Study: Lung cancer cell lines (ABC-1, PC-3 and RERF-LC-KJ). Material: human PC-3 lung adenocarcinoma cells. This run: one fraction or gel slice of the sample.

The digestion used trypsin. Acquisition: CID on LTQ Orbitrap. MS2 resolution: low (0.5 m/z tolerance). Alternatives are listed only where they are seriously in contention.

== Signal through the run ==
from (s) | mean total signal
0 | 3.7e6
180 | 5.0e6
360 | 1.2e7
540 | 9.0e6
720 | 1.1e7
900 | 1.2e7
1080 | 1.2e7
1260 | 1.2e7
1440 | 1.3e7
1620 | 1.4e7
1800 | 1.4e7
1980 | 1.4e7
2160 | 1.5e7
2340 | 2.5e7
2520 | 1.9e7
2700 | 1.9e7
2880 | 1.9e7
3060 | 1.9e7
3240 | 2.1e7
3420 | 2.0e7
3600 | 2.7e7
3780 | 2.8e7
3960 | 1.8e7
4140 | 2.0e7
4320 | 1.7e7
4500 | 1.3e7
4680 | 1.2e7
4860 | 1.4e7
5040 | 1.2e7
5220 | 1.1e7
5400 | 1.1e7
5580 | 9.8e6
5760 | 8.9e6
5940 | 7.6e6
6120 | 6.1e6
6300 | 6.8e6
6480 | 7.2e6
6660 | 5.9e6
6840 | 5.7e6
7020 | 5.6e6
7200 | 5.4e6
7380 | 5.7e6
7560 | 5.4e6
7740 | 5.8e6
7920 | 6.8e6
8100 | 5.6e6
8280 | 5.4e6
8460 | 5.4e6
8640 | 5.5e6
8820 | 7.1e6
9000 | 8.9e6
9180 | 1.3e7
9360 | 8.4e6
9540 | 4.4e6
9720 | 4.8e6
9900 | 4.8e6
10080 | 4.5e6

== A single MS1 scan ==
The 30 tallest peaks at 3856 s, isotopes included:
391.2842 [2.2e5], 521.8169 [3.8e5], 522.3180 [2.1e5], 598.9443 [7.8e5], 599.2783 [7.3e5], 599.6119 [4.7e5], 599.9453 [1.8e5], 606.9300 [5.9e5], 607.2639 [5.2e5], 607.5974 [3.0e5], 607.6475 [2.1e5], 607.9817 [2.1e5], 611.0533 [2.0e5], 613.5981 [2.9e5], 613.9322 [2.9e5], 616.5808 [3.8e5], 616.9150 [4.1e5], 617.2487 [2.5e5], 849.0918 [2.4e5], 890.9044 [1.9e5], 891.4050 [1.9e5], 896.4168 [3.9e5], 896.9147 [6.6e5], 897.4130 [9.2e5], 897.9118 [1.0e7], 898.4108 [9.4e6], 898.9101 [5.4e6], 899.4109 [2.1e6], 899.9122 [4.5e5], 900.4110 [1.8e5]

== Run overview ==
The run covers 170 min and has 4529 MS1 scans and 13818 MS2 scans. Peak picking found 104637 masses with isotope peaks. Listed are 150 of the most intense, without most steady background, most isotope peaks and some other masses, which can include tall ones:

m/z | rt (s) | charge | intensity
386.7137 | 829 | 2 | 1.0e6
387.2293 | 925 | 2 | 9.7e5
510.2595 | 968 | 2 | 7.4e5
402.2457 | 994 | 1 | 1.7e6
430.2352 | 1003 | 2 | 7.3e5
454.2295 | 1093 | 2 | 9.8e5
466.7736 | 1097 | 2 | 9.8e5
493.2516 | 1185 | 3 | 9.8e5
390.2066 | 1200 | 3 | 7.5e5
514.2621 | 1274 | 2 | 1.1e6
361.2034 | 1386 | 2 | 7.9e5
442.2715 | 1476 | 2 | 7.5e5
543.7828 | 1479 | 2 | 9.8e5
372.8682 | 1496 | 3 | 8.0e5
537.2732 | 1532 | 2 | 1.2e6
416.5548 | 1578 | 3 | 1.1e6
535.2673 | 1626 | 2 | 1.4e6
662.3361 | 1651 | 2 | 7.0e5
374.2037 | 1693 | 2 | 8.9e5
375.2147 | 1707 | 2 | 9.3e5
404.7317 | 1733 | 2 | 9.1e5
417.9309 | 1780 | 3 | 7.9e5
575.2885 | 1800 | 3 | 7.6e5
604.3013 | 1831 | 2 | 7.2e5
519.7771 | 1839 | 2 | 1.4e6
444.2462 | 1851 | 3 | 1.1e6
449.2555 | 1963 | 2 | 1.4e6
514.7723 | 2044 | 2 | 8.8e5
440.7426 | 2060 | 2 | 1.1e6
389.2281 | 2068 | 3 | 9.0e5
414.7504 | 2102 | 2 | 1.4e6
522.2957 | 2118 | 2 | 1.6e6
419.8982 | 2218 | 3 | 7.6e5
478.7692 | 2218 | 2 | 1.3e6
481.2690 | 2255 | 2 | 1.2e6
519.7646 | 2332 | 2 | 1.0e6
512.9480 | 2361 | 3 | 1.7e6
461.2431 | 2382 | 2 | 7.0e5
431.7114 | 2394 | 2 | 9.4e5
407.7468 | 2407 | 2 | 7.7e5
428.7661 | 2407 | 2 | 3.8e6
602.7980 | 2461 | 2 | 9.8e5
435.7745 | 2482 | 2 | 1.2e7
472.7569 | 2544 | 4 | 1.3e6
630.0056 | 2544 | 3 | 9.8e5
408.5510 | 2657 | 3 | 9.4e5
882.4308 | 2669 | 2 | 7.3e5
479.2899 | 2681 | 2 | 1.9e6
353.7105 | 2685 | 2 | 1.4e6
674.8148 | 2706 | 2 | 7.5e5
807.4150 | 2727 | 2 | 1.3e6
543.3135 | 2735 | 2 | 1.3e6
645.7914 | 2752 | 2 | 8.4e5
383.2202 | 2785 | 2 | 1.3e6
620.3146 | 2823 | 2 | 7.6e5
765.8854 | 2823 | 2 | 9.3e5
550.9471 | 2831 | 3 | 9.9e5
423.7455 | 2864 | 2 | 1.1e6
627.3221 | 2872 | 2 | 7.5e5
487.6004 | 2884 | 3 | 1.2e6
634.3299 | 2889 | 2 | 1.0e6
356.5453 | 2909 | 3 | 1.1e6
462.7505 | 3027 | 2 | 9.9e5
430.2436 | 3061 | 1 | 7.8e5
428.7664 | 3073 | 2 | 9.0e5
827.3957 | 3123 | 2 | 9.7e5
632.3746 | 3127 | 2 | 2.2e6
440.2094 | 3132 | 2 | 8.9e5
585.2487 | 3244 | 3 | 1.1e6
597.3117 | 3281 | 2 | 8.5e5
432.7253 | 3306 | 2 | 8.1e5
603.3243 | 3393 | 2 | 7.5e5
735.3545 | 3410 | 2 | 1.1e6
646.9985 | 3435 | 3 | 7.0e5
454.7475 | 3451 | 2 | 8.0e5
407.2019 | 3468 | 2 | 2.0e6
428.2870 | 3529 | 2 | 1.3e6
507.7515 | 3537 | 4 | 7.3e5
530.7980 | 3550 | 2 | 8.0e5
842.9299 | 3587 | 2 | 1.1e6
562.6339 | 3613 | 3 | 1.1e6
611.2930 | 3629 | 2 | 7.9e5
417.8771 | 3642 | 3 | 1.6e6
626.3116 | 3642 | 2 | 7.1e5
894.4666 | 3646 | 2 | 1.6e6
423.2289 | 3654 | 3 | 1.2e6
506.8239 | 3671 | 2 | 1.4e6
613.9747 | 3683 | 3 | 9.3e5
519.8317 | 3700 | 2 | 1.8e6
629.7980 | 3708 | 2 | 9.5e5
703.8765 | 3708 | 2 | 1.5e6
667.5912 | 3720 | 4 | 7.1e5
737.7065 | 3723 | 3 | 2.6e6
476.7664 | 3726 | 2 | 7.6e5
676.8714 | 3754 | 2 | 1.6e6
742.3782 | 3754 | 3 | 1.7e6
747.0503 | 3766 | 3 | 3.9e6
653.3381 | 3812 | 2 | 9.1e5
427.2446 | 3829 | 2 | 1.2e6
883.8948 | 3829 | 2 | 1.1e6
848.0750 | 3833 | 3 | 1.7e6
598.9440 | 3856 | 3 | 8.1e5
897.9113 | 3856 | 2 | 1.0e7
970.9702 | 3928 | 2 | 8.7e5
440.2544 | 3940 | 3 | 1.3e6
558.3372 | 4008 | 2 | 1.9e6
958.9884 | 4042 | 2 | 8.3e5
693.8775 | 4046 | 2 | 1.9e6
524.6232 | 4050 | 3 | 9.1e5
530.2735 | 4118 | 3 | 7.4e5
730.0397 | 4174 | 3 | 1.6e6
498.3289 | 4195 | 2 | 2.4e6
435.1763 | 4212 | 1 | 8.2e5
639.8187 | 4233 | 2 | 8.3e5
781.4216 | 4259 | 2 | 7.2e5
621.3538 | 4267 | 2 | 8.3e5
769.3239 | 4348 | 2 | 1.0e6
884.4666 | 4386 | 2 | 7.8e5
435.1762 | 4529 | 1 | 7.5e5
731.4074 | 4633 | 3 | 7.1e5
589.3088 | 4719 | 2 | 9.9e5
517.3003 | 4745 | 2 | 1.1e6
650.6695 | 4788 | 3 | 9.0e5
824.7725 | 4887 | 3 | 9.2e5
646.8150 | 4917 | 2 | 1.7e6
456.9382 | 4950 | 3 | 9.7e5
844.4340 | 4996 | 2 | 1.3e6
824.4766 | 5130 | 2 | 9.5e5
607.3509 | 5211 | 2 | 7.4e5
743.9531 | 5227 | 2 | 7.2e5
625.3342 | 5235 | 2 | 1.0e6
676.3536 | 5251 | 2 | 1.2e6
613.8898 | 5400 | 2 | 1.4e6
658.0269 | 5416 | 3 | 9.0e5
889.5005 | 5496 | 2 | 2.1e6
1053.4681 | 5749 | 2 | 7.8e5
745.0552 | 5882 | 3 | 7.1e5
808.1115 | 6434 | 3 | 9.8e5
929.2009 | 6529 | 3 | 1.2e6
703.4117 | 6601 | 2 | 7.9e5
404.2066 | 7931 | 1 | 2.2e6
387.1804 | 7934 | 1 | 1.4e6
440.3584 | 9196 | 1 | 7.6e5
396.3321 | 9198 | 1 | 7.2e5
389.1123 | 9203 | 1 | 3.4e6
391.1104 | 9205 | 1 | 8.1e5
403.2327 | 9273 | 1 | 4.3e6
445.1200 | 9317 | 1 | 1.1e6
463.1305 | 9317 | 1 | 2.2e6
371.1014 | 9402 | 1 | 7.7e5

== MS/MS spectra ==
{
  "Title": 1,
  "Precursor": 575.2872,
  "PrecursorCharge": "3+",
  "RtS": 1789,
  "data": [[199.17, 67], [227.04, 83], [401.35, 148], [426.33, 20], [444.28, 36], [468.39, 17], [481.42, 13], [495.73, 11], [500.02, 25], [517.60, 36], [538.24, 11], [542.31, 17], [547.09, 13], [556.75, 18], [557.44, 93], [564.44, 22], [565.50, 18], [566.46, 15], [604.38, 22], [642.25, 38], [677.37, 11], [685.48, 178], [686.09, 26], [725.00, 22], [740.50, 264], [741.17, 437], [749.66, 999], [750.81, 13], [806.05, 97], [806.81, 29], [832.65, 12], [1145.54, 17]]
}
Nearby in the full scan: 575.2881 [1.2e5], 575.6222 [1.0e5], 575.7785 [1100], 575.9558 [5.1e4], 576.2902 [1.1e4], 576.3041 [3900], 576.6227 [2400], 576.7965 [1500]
Fragment annotation:
a2: 199.17
b2: 227.04
y13(3+): 500.02
y10-H2O(2+): 564.44
b11(2+): 604.38
y11(2+): 642.25
y12(2+): 685.48
b13(2+): 725.00
y13-H2O(2+): 740.50
y13-NH3(2+): 741.17
y13(2+): 749.66
y14(2+): 806.05
y10: 1145.54
Putative peptide: LIQSHPESAEDLQEK
Reliability: 99%

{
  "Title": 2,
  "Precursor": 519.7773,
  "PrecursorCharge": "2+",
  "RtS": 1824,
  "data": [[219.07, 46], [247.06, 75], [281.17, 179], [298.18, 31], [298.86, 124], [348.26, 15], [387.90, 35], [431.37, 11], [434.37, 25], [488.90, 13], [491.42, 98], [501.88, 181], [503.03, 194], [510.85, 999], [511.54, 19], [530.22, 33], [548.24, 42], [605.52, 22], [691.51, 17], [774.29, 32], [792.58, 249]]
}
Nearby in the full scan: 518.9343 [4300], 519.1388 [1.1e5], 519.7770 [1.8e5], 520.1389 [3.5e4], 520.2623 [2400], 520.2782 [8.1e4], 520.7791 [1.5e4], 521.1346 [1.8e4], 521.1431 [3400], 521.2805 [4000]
Fragment annotation:
b2: 247.06
b3: 348.26
y8-H2O(2+): 387.90
b4-H2O: 431.37
y4: 434.37
y5: 491.42
precursor-H2O(2+): 510.85
b5: 548.24
b6: 605.52
y8: 792.58
Putative peptide: VFTTVGSAEK
Reliability: 90%

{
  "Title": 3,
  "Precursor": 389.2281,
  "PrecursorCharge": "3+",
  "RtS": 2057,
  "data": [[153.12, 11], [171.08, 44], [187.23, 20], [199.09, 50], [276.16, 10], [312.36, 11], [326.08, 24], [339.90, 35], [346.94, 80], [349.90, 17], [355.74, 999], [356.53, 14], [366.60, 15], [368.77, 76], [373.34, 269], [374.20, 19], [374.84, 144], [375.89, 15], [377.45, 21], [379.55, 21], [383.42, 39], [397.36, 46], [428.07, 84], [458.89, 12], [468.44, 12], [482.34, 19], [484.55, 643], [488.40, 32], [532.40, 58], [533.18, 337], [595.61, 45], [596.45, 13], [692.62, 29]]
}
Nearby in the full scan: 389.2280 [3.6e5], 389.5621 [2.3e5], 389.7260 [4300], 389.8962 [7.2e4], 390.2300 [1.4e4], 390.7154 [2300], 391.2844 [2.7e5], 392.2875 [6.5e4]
Fragment annotation:
a2: 171.08
y3(2+): 187.23
b2: 199.09
b6(2+): 339.90
y9(3+): 355.74
y3: 373.34
y3+i: 374.20
precursor-H2O(3+): 383.42
b7(2+): 397.36
y7(2+): 428.07
y8(2+): 484.55
y4: 488.40
y9(2+): 533.18
Putative peptide: TPLRPLDPTR
Reliability: 99%

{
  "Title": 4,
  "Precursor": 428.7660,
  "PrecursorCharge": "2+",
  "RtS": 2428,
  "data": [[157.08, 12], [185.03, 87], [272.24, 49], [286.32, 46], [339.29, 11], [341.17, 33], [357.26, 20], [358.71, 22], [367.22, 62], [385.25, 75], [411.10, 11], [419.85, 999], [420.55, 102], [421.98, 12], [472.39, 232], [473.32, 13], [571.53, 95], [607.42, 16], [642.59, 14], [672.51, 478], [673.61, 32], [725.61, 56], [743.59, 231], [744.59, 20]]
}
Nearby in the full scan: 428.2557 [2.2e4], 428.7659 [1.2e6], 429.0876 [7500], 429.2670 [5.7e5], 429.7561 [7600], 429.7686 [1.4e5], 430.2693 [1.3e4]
Fragment annotation:
y2: 272.24
a3: 286.32
precursor-H2O(2+): 419.85
precursor-NH3(2+): 420.55
y4: 472.39
y4+i: 473.32
Putative peptide: VTIASLPR
Reliability: 60%

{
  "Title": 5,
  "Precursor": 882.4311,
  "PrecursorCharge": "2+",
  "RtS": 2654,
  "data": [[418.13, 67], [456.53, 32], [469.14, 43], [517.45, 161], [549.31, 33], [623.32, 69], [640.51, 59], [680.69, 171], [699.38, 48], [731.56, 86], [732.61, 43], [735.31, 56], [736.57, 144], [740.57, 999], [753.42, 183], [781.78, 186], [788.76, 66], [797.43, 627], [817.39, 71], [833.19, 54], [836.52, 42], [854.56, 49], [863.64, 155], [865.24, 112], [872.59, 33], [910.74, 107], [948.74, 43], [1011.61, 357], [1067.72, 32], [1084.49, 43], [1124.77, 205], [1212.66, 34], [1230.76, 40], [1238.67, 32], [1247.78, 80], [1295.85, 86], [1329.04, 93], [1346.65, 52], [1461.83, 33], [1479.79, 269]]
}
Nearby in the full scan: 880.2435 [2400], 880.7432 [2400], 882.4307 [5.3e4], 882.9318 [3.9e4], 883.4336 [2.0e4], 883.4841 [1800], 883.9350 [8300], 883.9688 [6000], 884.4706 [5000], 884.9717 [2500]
Fragment annotation:
y3: 418.13
y4: 517.45
b7-NH3: 623.32
b7: 640.51
y5: 680.69
y13-H2O(2+): 731.56
b8-NH3: 736.57
y13(2+): 740.57
b8: 753.42
y6: 781.78
y14(2+): 797.43
y15(2+): 833.19
b9-H2O: 836.52
b9: 854.56
y7: 910.74
y8: 1011.61
b11-NH3: 1067.72
y9: 1124.77
b12-NH3: 1230.76
y10: 1238.67
b12: 1247.78
y11: 1295.85
b13: 1346.65
y13-H2O: 1461.83
y13: 1479.79
Putative peptide: VANPSGNLTETYVQDR
Reliability: 99%

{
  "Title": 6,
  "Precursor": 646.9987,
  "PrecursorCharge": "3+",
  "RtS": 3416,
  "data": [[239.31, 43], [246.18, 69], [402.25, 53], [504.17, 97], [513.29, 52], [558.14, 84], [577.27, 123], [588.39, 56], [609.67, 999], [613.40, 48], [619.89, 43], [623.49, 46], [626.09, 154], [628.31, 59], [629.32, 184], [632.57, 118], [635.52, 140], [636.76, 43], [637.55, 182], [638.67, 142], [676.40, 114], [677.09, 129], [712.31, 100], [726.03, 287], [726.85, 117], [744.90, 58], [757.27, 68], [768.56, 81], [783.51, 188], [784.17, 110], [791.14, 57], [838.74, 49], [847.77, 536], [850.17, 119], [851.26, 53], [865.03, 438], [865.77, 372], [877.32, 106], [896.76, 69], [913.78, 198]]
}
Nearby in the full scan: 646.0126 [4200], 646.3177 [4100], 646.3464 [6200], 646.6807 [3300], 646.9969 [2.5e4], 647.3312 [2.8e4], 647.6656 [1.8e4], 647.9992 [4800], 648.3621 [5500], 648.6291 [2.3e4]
Fragment annotation:
y2: 246.18
y4: 504.17
b10(2+): 558.14
y10(2+) or y15(3+): 577.27
b5: 588.39
y16(3+): 609.67
y11(2+): 626.09
y12(2+): 676.40
y6: 712.31
y13(2+): 726.03
y14(2+): 783.51
b15(2+): 847.77
y15(2+): 865.03
y16(2+): 913.78
Putative peptide: LPYDVTPEQALAHEEVK
Reliability: 99%

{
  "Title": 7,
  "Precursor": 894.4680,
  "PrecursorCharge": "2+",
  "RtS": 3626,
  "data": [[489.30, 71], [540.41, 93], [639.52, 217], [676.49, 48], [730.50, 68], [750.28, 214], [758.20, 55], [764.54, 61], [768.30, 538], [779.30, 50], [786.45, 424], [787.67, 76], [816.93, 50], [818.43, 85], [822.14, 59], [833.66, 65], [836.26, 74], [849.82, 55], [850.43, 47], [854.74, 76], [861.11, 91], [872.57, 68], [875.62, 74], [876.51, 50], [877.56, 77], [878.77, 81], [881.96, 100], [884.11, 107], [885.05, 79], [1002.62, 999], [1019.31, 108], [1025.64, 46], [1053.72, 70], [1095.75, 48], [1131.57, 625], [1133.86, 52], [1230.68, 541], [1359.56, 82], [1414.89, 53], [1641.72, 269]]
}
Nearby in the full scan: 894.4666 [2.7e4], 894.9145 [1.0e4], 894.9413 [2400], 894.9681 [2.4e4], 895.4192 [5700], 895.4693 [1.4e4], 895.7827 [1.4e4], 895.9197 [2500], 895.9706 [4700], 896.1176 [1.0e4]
Fragment annotation:
y4: 489.30
b5-H2O: 540.41
b6-H2O: 639.52
b7-H2O: 768.30
b7: 786.45
y7: 818.43
y9: 1002.62
y10: 1131.57
y11: 1230.68
y12: 1359.56
b15: 1641.72
Putative peptide: TITLEVEPSDTIENVK
Reliability: 99%

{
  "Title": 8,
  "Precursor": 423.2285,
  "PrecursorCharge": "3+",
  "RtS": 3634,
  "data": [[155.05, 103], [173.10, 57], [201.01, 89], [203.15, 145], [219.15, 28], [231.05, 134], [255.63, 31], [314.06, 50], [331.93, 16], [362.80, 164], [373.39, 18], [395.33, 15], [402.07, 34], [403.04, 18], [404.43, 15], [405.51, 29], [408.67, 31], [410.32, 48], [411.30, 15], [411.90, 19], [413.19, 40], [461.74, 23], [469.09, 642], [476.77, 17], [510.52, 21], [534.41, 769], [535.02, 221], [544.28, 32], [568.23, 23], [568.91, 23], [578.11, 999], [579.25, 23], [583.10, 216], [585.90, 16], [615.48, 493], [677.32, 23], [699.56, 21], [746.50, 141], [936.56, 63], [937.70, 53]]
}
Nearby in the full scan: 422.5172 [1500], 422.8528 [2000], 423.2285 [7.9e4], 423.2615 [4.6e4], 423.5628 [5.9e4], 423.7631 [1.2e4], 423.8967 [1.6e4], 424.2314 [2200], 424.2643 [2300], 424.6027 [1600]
Fragment annotation:
a2: 173.10
b2: 201.01
y5-H2O(3+): 203.15
y4(2+): 255.63
y6(2+): 362.80
y8(2+): 469.09
y4: 510.52
y9(2+): 534.41
b5: 544.28
y10-H2O(2+): 568.91
y10(2+): 578.11
y8: 936.56
Putative peptide: ISMPDVDLHLK
Reliability: 99%

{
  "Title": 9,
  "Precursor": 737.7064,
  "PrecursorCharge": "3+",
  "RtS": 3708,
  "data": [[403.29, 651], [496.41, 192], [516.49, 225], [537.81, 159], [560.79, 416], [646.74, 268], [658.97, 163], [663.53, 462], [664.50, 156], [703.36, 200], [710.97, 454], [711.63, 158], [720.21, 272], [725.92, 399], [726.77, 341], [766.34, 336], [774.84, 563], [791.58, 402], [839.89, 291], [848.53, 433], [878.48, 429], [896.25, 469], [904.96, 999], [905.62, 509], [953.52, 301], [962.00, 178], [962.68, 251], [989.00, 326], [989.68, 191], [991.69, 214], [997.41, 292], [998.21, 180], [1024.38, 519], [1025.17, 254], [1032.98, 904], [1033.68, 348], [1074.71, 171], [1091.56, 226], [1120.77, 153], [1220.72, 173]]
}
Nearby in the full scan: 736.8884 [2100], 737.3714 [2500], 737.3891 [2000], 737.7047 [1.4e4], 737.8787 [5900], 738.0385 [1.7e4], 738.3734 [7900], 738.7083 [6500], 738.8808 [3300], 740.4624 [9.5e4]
Fragment annotation:
y4: 403.29
b9(2+): 496.41
y5: 516.49
b10(2+): 560.79
b12(2+): 646.74
y6: 663.53
b13(2+): 710.97
y14(2+) or b14(2+): 774.84
y7: 791.58
b15(2+): 848.53
b8: 878.48
b16-H2O(2+): 896.25
b16(2+): 904.96
b17(2+): 962.00
b9: 991.69
b18(2+): 997.41
b19(2+): 1032.98
y10: 1091.56
b10: 1120.77
y11: 1220.72
Putative peptide: LGEHNIDVLEGNEQFINAAK
Reliability: 99%

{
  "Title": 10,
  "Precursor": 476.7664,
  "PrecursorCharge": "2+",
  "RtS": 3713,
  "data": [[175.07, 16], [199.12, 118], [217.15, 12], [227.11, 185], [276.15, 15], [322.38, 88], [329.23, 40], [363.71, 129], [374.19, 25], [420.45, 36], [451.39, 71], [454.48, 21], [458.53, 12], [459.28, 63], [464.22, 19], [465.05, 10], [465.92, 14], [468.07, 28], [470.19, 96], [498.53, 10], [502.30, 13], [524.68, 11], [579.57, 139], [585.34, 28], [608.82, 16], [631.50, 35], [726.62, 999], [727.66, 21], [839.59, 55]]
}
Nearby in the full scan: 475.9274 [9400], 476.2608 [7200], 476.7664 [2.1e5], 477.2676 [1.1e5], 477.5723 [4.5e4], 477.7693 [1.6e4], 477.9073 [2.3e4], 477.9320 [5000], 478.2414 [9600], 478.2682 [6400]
Fragment annotation:
a2: 199.12
b2: 227.11
y2: 322.38
y5(2+): 363.71
b3: 374.19
y6(2+): 420.45
y3: 451.39
precursor-H2O(2+): 468.07
y4: 579.57
b5: 631.50
y5: 726.62
y5+i: 727.66
y6: 839.59
Putative peptide: ILFQEFR
Reliability: 99%

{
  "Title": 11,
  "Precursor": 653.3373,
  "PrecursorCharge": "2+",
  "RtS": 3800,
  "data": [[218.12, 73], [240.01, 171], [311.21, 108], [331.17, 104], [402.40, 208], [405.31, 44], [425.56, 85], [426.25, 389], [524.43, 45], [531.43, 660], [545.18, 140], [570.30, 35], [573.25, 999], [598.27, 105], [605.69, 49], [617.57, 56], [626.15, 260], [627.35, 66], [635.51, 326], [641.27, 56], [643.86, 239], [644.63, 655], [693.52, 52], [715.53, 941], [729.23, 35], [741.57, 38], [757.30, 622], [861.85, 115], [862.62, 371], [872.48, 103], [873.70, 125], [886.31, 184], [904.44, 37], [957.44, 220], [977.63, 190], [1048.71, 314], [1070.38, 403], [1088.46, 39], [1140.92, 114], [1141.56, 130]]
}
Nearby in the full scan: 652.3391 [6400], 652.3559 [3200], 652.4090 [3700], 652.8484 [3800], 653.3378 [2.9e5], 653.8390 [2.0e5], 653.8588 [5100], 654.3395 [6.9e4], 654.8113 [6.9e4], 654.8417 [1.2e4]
Fragment annotation:
y2: 218.12
b3-H2O: 311.21
y3: 331.17
y4: 402.40
b4-H2O: 426.25
y5: 531.43
b5-H2O: 573.25
y7: 715.53
y8: 862.62
b8: 904.44
b9-H2O: 957.44
y9: 977.63
y10: 1048.71
b11-H2O: 1141.56
Putative peptide: EQADFALEALAK
Reliability: 50%
Not ruled out: EQADFAIEALAK (confidence 50%)
I/L variants: identical fragment masses.

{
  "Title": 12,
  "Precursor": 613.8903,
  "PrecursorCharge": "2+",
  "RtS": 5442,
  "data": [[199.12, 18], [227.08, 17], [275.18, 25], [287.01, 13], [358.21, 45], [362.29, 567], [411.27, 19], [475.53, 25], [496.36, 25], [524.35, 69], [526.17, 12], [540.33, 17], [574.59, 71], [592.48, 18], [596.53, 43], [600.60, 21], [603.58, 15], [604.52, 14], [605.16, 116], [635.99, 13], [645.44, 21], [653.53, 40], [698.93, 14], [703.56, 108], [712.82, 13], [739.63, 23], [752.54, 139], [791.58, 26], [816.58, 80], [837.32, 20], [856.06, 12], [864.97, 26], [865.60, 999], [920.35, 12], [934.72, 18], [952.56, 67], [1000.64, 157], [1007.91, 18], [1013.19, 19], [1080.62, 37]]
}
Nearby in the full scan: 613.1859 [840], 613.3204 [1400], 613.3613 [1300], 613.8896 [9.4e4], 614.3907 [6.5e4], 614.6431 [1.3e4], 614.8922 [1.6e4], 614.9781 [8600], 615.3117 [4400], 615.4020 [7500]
Fragment annotation:
y2: 275.18
y3: 362.29
y4: 475.53
a5: 496.36
b5: 524.35
y5: 574.59
precursor-H2O(2+): 605.16
b6: 653.53
y6: 703.56
b7: 752.54
y7: 816.58
b8: 865.60
b9: 952.56
y9: 1000.64
b10: 1080.62
Putative peptide: LIALLEVLSQK
Reliability: 99%

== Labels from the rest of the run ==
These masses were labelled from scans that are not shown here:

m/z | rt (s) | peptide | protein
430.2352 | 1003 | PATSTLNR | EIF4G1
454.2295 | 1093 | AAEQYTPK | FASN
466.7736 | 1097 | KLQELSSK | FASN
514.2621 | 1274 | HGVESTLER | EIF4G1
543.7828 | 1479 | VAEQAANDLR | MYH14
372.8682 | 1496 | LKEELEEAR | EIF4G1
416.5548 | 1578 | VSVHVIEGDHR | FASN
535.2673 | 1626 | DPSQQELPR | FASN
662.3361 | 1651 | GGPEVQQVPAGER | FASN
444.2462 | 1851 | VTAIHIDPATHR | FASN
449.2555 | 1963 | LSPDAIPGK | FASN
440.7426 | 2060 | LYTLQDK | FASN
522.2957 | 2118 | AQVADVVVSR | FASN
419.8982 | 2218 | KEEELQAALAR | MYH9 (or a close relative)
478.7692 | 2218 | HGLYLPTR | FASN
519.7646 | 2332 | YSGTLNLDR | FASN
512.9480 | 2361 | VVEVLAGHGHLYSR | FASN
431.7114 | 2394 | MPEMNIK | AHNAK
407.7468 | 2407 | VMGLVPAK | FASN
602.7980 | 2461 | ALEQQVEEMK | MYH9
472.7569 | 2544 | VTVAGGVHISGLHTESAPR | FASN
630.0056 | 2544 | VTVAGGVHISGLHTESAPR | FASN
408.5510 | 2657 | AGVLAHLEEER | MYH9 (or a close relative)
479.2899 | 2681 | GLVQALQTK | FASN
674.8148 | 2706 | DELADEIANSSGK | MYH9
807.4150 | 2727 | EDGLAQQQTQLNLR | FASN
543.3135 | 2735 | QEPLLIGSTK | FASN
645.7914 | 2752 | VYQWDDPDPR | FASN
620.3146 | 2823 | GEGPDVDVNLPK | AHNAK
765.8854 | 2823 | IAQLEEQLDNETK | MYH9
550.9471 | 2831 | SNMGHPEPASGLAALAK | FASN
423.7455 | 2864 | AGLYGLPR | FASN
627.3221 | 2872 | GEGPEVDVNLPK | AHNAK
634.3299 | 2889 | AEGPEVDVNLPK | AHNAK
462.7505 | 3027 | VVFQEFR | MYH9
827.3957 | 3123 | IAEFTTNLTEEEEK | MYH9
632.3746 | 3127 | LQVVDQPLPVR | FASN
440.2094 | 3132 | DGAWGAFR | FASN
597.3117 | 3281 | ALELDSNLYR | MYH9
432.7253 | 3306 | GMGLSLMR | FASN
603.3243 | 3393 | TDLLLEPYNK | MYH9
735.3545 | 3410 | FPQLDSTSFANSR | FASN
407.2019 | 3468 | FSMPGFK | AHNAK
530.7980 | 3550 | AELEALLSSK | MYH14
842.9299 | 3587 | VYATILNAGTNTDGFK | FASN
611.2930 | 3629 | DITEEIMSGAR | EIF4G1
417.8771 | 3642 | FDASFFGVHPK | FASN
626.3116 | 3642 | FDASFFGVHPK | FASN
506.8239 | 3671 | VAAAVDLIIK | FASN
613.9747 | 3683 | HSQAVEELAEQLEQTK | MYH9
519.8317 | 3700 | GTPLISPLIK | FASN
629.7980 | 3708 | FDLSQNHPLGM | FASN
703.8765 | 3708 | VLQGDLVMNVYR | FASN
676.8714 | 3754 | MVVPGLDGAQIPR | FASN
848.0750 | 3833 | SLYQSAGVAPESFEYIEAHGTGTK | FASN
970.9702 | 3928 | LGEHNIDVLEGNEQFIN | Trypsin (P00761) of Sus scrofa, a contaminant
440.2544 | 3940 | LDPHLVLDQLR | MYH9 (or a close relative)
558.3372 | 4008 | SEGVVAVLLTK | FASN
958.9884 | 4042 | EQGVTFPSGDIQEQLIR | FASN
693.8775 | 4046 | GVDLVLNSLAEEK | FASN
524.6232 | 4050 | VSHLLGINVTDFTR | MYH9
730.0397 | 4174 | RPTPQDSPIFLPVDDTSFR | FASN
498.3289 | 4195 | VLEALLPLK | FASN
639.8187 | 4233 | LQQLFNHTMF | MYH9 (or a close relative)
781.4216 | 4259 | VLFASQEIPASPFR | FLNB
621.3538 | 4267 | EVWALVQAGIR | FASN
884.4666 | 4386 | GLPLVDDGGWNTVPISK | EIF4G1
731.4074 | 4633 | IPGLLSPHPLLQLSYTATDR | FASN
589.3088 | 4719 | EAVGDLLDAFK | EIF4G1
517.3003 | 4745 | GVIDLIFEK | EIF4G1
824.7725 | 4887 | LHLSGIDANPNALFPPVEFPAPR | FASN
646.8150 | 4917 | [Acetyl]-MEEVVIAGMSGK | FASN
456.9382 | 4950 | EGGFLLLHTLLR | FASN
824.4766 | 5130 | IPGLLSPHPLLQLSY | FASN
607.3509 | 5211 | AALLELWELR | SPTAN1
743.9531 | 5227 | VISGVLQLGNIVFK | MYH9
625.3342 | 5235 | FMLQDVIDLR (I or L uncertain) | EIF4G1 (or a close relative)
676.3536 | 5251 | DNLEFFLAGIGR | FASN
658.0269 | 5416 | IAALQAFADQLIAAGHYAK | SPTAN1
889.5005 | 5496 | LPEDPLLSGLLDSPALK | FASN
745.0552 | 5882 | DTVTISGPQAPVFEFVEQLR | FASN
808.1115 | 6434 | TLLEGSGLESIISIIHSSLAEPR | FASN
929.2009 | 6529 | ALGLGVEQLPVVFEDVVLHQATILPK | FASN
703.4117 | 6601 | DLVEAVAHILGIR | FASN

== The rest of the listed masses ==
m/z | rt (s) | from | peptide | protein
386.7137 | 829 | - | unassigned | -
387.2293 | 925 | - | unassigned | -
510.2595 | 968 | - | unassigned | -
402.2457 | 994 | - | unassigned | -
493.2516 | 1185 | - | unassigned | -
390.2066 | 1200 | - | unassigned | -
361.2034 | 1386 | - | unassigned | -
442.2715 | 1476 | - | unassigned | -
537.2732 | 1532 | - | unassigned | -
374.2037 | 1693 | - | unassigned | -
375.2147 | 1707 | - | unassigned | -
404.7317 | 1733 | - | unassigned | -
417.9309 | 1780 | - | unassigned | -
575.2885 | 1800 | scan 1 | LIQSHPESAEDLQEK | SPTAN1
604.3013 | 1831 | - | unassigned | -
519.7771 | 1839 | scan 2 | VFTTVGSAEK | FASN
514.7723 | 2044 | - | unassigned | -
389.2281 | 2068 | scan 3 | TPLRPLDPTR | EIF4G1
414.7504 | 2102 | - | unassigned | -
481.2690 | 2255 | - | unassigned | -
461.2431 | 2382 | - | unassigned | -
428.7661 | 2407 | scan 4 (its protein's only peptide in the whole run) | VTIASLPR (uncertain) | IRAG2, if the peptide is right (rests on one peptide)
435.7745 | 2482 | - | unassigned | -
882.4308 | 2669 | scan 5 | VANPSGNLTETYVQDR | FLNA
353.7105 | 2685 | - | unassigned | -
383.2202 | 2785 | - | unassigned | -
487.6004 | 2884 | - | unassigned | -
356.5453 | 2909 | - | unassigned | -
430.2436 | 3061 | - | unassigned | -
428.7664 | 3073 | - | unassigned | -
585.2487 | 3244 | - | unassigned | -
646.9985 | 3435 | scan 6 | LPYDVTPEQALAHEEVK | IQGAP1
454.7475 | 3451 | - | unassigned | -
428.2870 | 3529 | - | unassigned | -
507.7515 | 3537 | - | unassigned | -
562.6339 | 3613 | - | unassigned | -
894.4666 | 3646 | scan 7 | TITLEVEPSDTIENVK | UBA52 (or a close relative)
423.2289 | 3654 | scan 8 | ISMPDVDLHLK | AHNAK
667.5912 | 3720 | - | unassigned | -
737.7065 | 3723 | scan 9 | LGEHNIDVLEGNEQFINAAK | Trypsin (P00761) of Sus scrofa, a contaminant
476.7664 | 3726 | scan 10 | ILFQEFR | MYH14
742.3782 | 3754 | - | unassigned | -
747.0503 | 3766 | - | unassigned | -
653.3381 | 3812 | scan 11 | EQADFALEALAK (I or L uncertain) | MYH9 (or a close relative)
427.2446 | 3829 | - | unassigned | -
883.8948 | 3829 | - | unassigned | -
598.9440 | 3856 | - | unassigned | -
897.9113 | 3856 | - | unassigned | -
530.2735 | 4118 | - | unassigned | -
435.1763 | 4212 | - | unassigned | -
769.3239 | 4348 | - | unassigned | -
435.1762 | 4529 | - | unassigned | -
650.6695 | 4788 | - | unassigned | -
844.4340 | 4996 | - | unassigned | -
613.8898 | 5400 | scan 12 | LIALLEVLSQK | FLNB (or a close relative)
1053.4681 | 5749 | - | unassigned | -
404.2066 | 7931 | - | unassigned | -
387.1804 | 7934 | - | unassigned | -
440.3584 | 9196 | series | likely a PEG-type polymer or detergent, in a series 44.026 Da apart in neutral mass | -
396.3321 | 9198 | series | likely a PEG-type polymer or detergent, in a series 44.026 Da apart in neutral mass | -
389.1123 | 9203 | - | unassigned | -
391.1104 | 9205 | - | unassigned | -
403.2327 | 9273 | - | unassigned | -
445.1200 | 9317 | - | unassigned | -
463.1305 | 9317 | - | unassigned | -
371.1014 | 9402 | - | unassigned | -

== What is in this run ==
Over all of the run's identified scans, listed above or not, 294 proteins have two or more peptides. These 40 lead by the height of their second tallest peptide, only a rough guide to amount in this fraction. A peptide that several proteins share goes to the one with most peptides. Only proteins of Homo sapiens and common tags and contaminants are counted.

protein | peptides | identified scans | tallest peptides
Trypsin (P00761, Sus scrofa), a common contaminant | 7 | 17 | 7.6e6 2.6e6 1.5e6
Fatty acid synthase (FASN, P49327) | 115 | 203 | 2.6e6 2.4e6 2.2e6
Myosin-9 (MYH9, P35579) | 94 | 172 | 1.5e6 1.3e6 1.0e6
Ubiquitin-ribosomal protein eL40 fusion protein (UBA52, P62987) (or a close relative) | 4 | 6 | 1.6e6 1.3e6 1.1e6
Neuroblast differentiation-associated protein AHNAK (AHNAK, Q09666) | 159 | 190 | 2.0e6 1.2e6 1.1e6
Eukaryotic translation initiation factor 4 gamma 1 (EIF4G1, Q04637) | 55 | 84 | 1.1e6 1.1e6 1.0e6
Myosin-14 (MYH14, Q7Z406) | 88 | 130 | 9.8e5 8.0e5 7.6e5
Spectrin alpha chain, non-erythrocytic 1 (SPTAN1, Q13813) | 134 | 181 | 9.0e5 7.6e5 7.4e5
Filamin-A (FLNA, P21333) | 82 | 114 | 7.6e5 7.5e5 7.3e5
Filamin-B (FLNB, O75369) | 97 | 130 | 1.4e6 7.2e5 7.2e5
Ras GTPase-activating-like protein IQGAP1 (IQGAP1, P46940) | 69 | 93 | 7.0e5 6.3e5 5.4e5
Spectrin beta chain, non-erythrocytic 1 (SPTBN1, Q01082) | 104 | 144 | 5.3e5 4.8e5 4.8e5
Multifunctional protein CAD (CAD, P27708) | 57 | 66 | 5.3e5 4.7e5 3.4e5
Elongation factor 1-alpha 1 (EEF1A1, P68104) (or a close relative) | 8 | 11 | 6.7e5 4.3e5 4.0e5
Clathrin heavy chain 1 (CLTC, Q00610) | 47 | 58 | 4.8e5 4.2e5 3.6e5
Myoferlin (MYOF, Q9NZM1) | 70 | 86 | 5.4e5 4.1e5 3.5e5
Heat shock protein HSP 90-alpha (HSP90AA1, P07900) | 20 | 22 | 3.7e5 3.6e5 2.8e5
Desmoplakin (DSP, P15924) | 86 | 94 | 3.5e5 3.4e5 3.0e5
Endoplasmin (HSP90B1, P14625) | 17 | 18 | 3.5e5 3.3e5 1.2e5
Neutral amino acid transporter B(0) (SLC1A5, Q15758) | 9 | 11 | 3.4e5 3.1e5 2.9e5
Ribosome-binding protein 1 (RRBP1, Q9P2E9) | 43 | 50 | 4.4e5 3.0e5 2.3e5
Nuclear mitotic apparatus protein 1 (NUMA1, Q14980) | 85 | 108 | 4.1e5 2.8e5 2.8e5
Transferrin receptor protein 1 (TFRC, P02786) | 23 | 29 | 2.8e5 2.8e5 2.2e5
Talin-1 (TLN1, Q9Y490) | 67 | 79 | 3.2e5 2.7e5 2.4e5
Isoform 2 of Myosin-14 (MYH14, Q7Z406-2) | 2 | 3 | 2.8e5 2.6e5
Solute carrier family 2, facilitated glucose transporter member 3 (SLC2A3, P11169) | 7 | 8 | 2.6e5 2.5e5 1.7e5
Plectin (PLEC, Q15149) | 134 | 141 | 3.3e5 2.4e5 1.5e5
Reticulon-4 (RTN4, Q9NQC3) | 8 | 10 | 3.3e5 2.3e5 7.7e4
Myosin-10 (MYH10, P35580) | 58 | 69 | 2.2e5 2.2e5 2.1e5
Microtubule-associated protein 4 (MAP4, P27816) | 29 | 32 | 3.1e5 2.2e5 2.2e5
Actin, cytoplasmic 2 (ACTG1, P63261) (or a close relative) | 11 | 12 | 2.4e5 2.2e5 1.9e5
Envoplakin (EVPL, Q92817) | 55 | 62 | 2.2e5 2.1e5 1.9e5
182 kDa tankyrase-1-binding protein (TNKS1BP1, Q9C0C2) | 45 | 50 | 4.1e5 2.1e5 1.9e5
Sodium/potassium-transporting ATPase subunit alpha-1 (ATP1A1, P05023) | 25 | 28 | 2.3e5 2.1e5 1.8e5
Heat shock protein HSP 90-beta (HSP90AB1, P08238) | 10 | 11 | 2.8e5 2.0e5 1.9e5
STE20-like serine/threonine-protein kinase (SLK, Q9H2G2) | 25 | 29 | 1.9e5 1.8e5 1.7e5
Laminin subunit gamma-1 (LAMC1, P11047) | 22 | 23 | 4.7e5 1.8e5 1.4e5
U5 small nuclear ribonucleoprotein 200 kDa helicase (SNRNP200, O75643) | 61 | 70 | 1.9e5 1.7e5 1.5e5
Periplakin (PPL, O60437) | 58 | 67 | 1.8e5 1.7e5 1.6e5
Stalled ribosome sensor GCN1 (GCN1, Q92616) | 63 | 70 | 2.2e5 1.6e5 1.4e5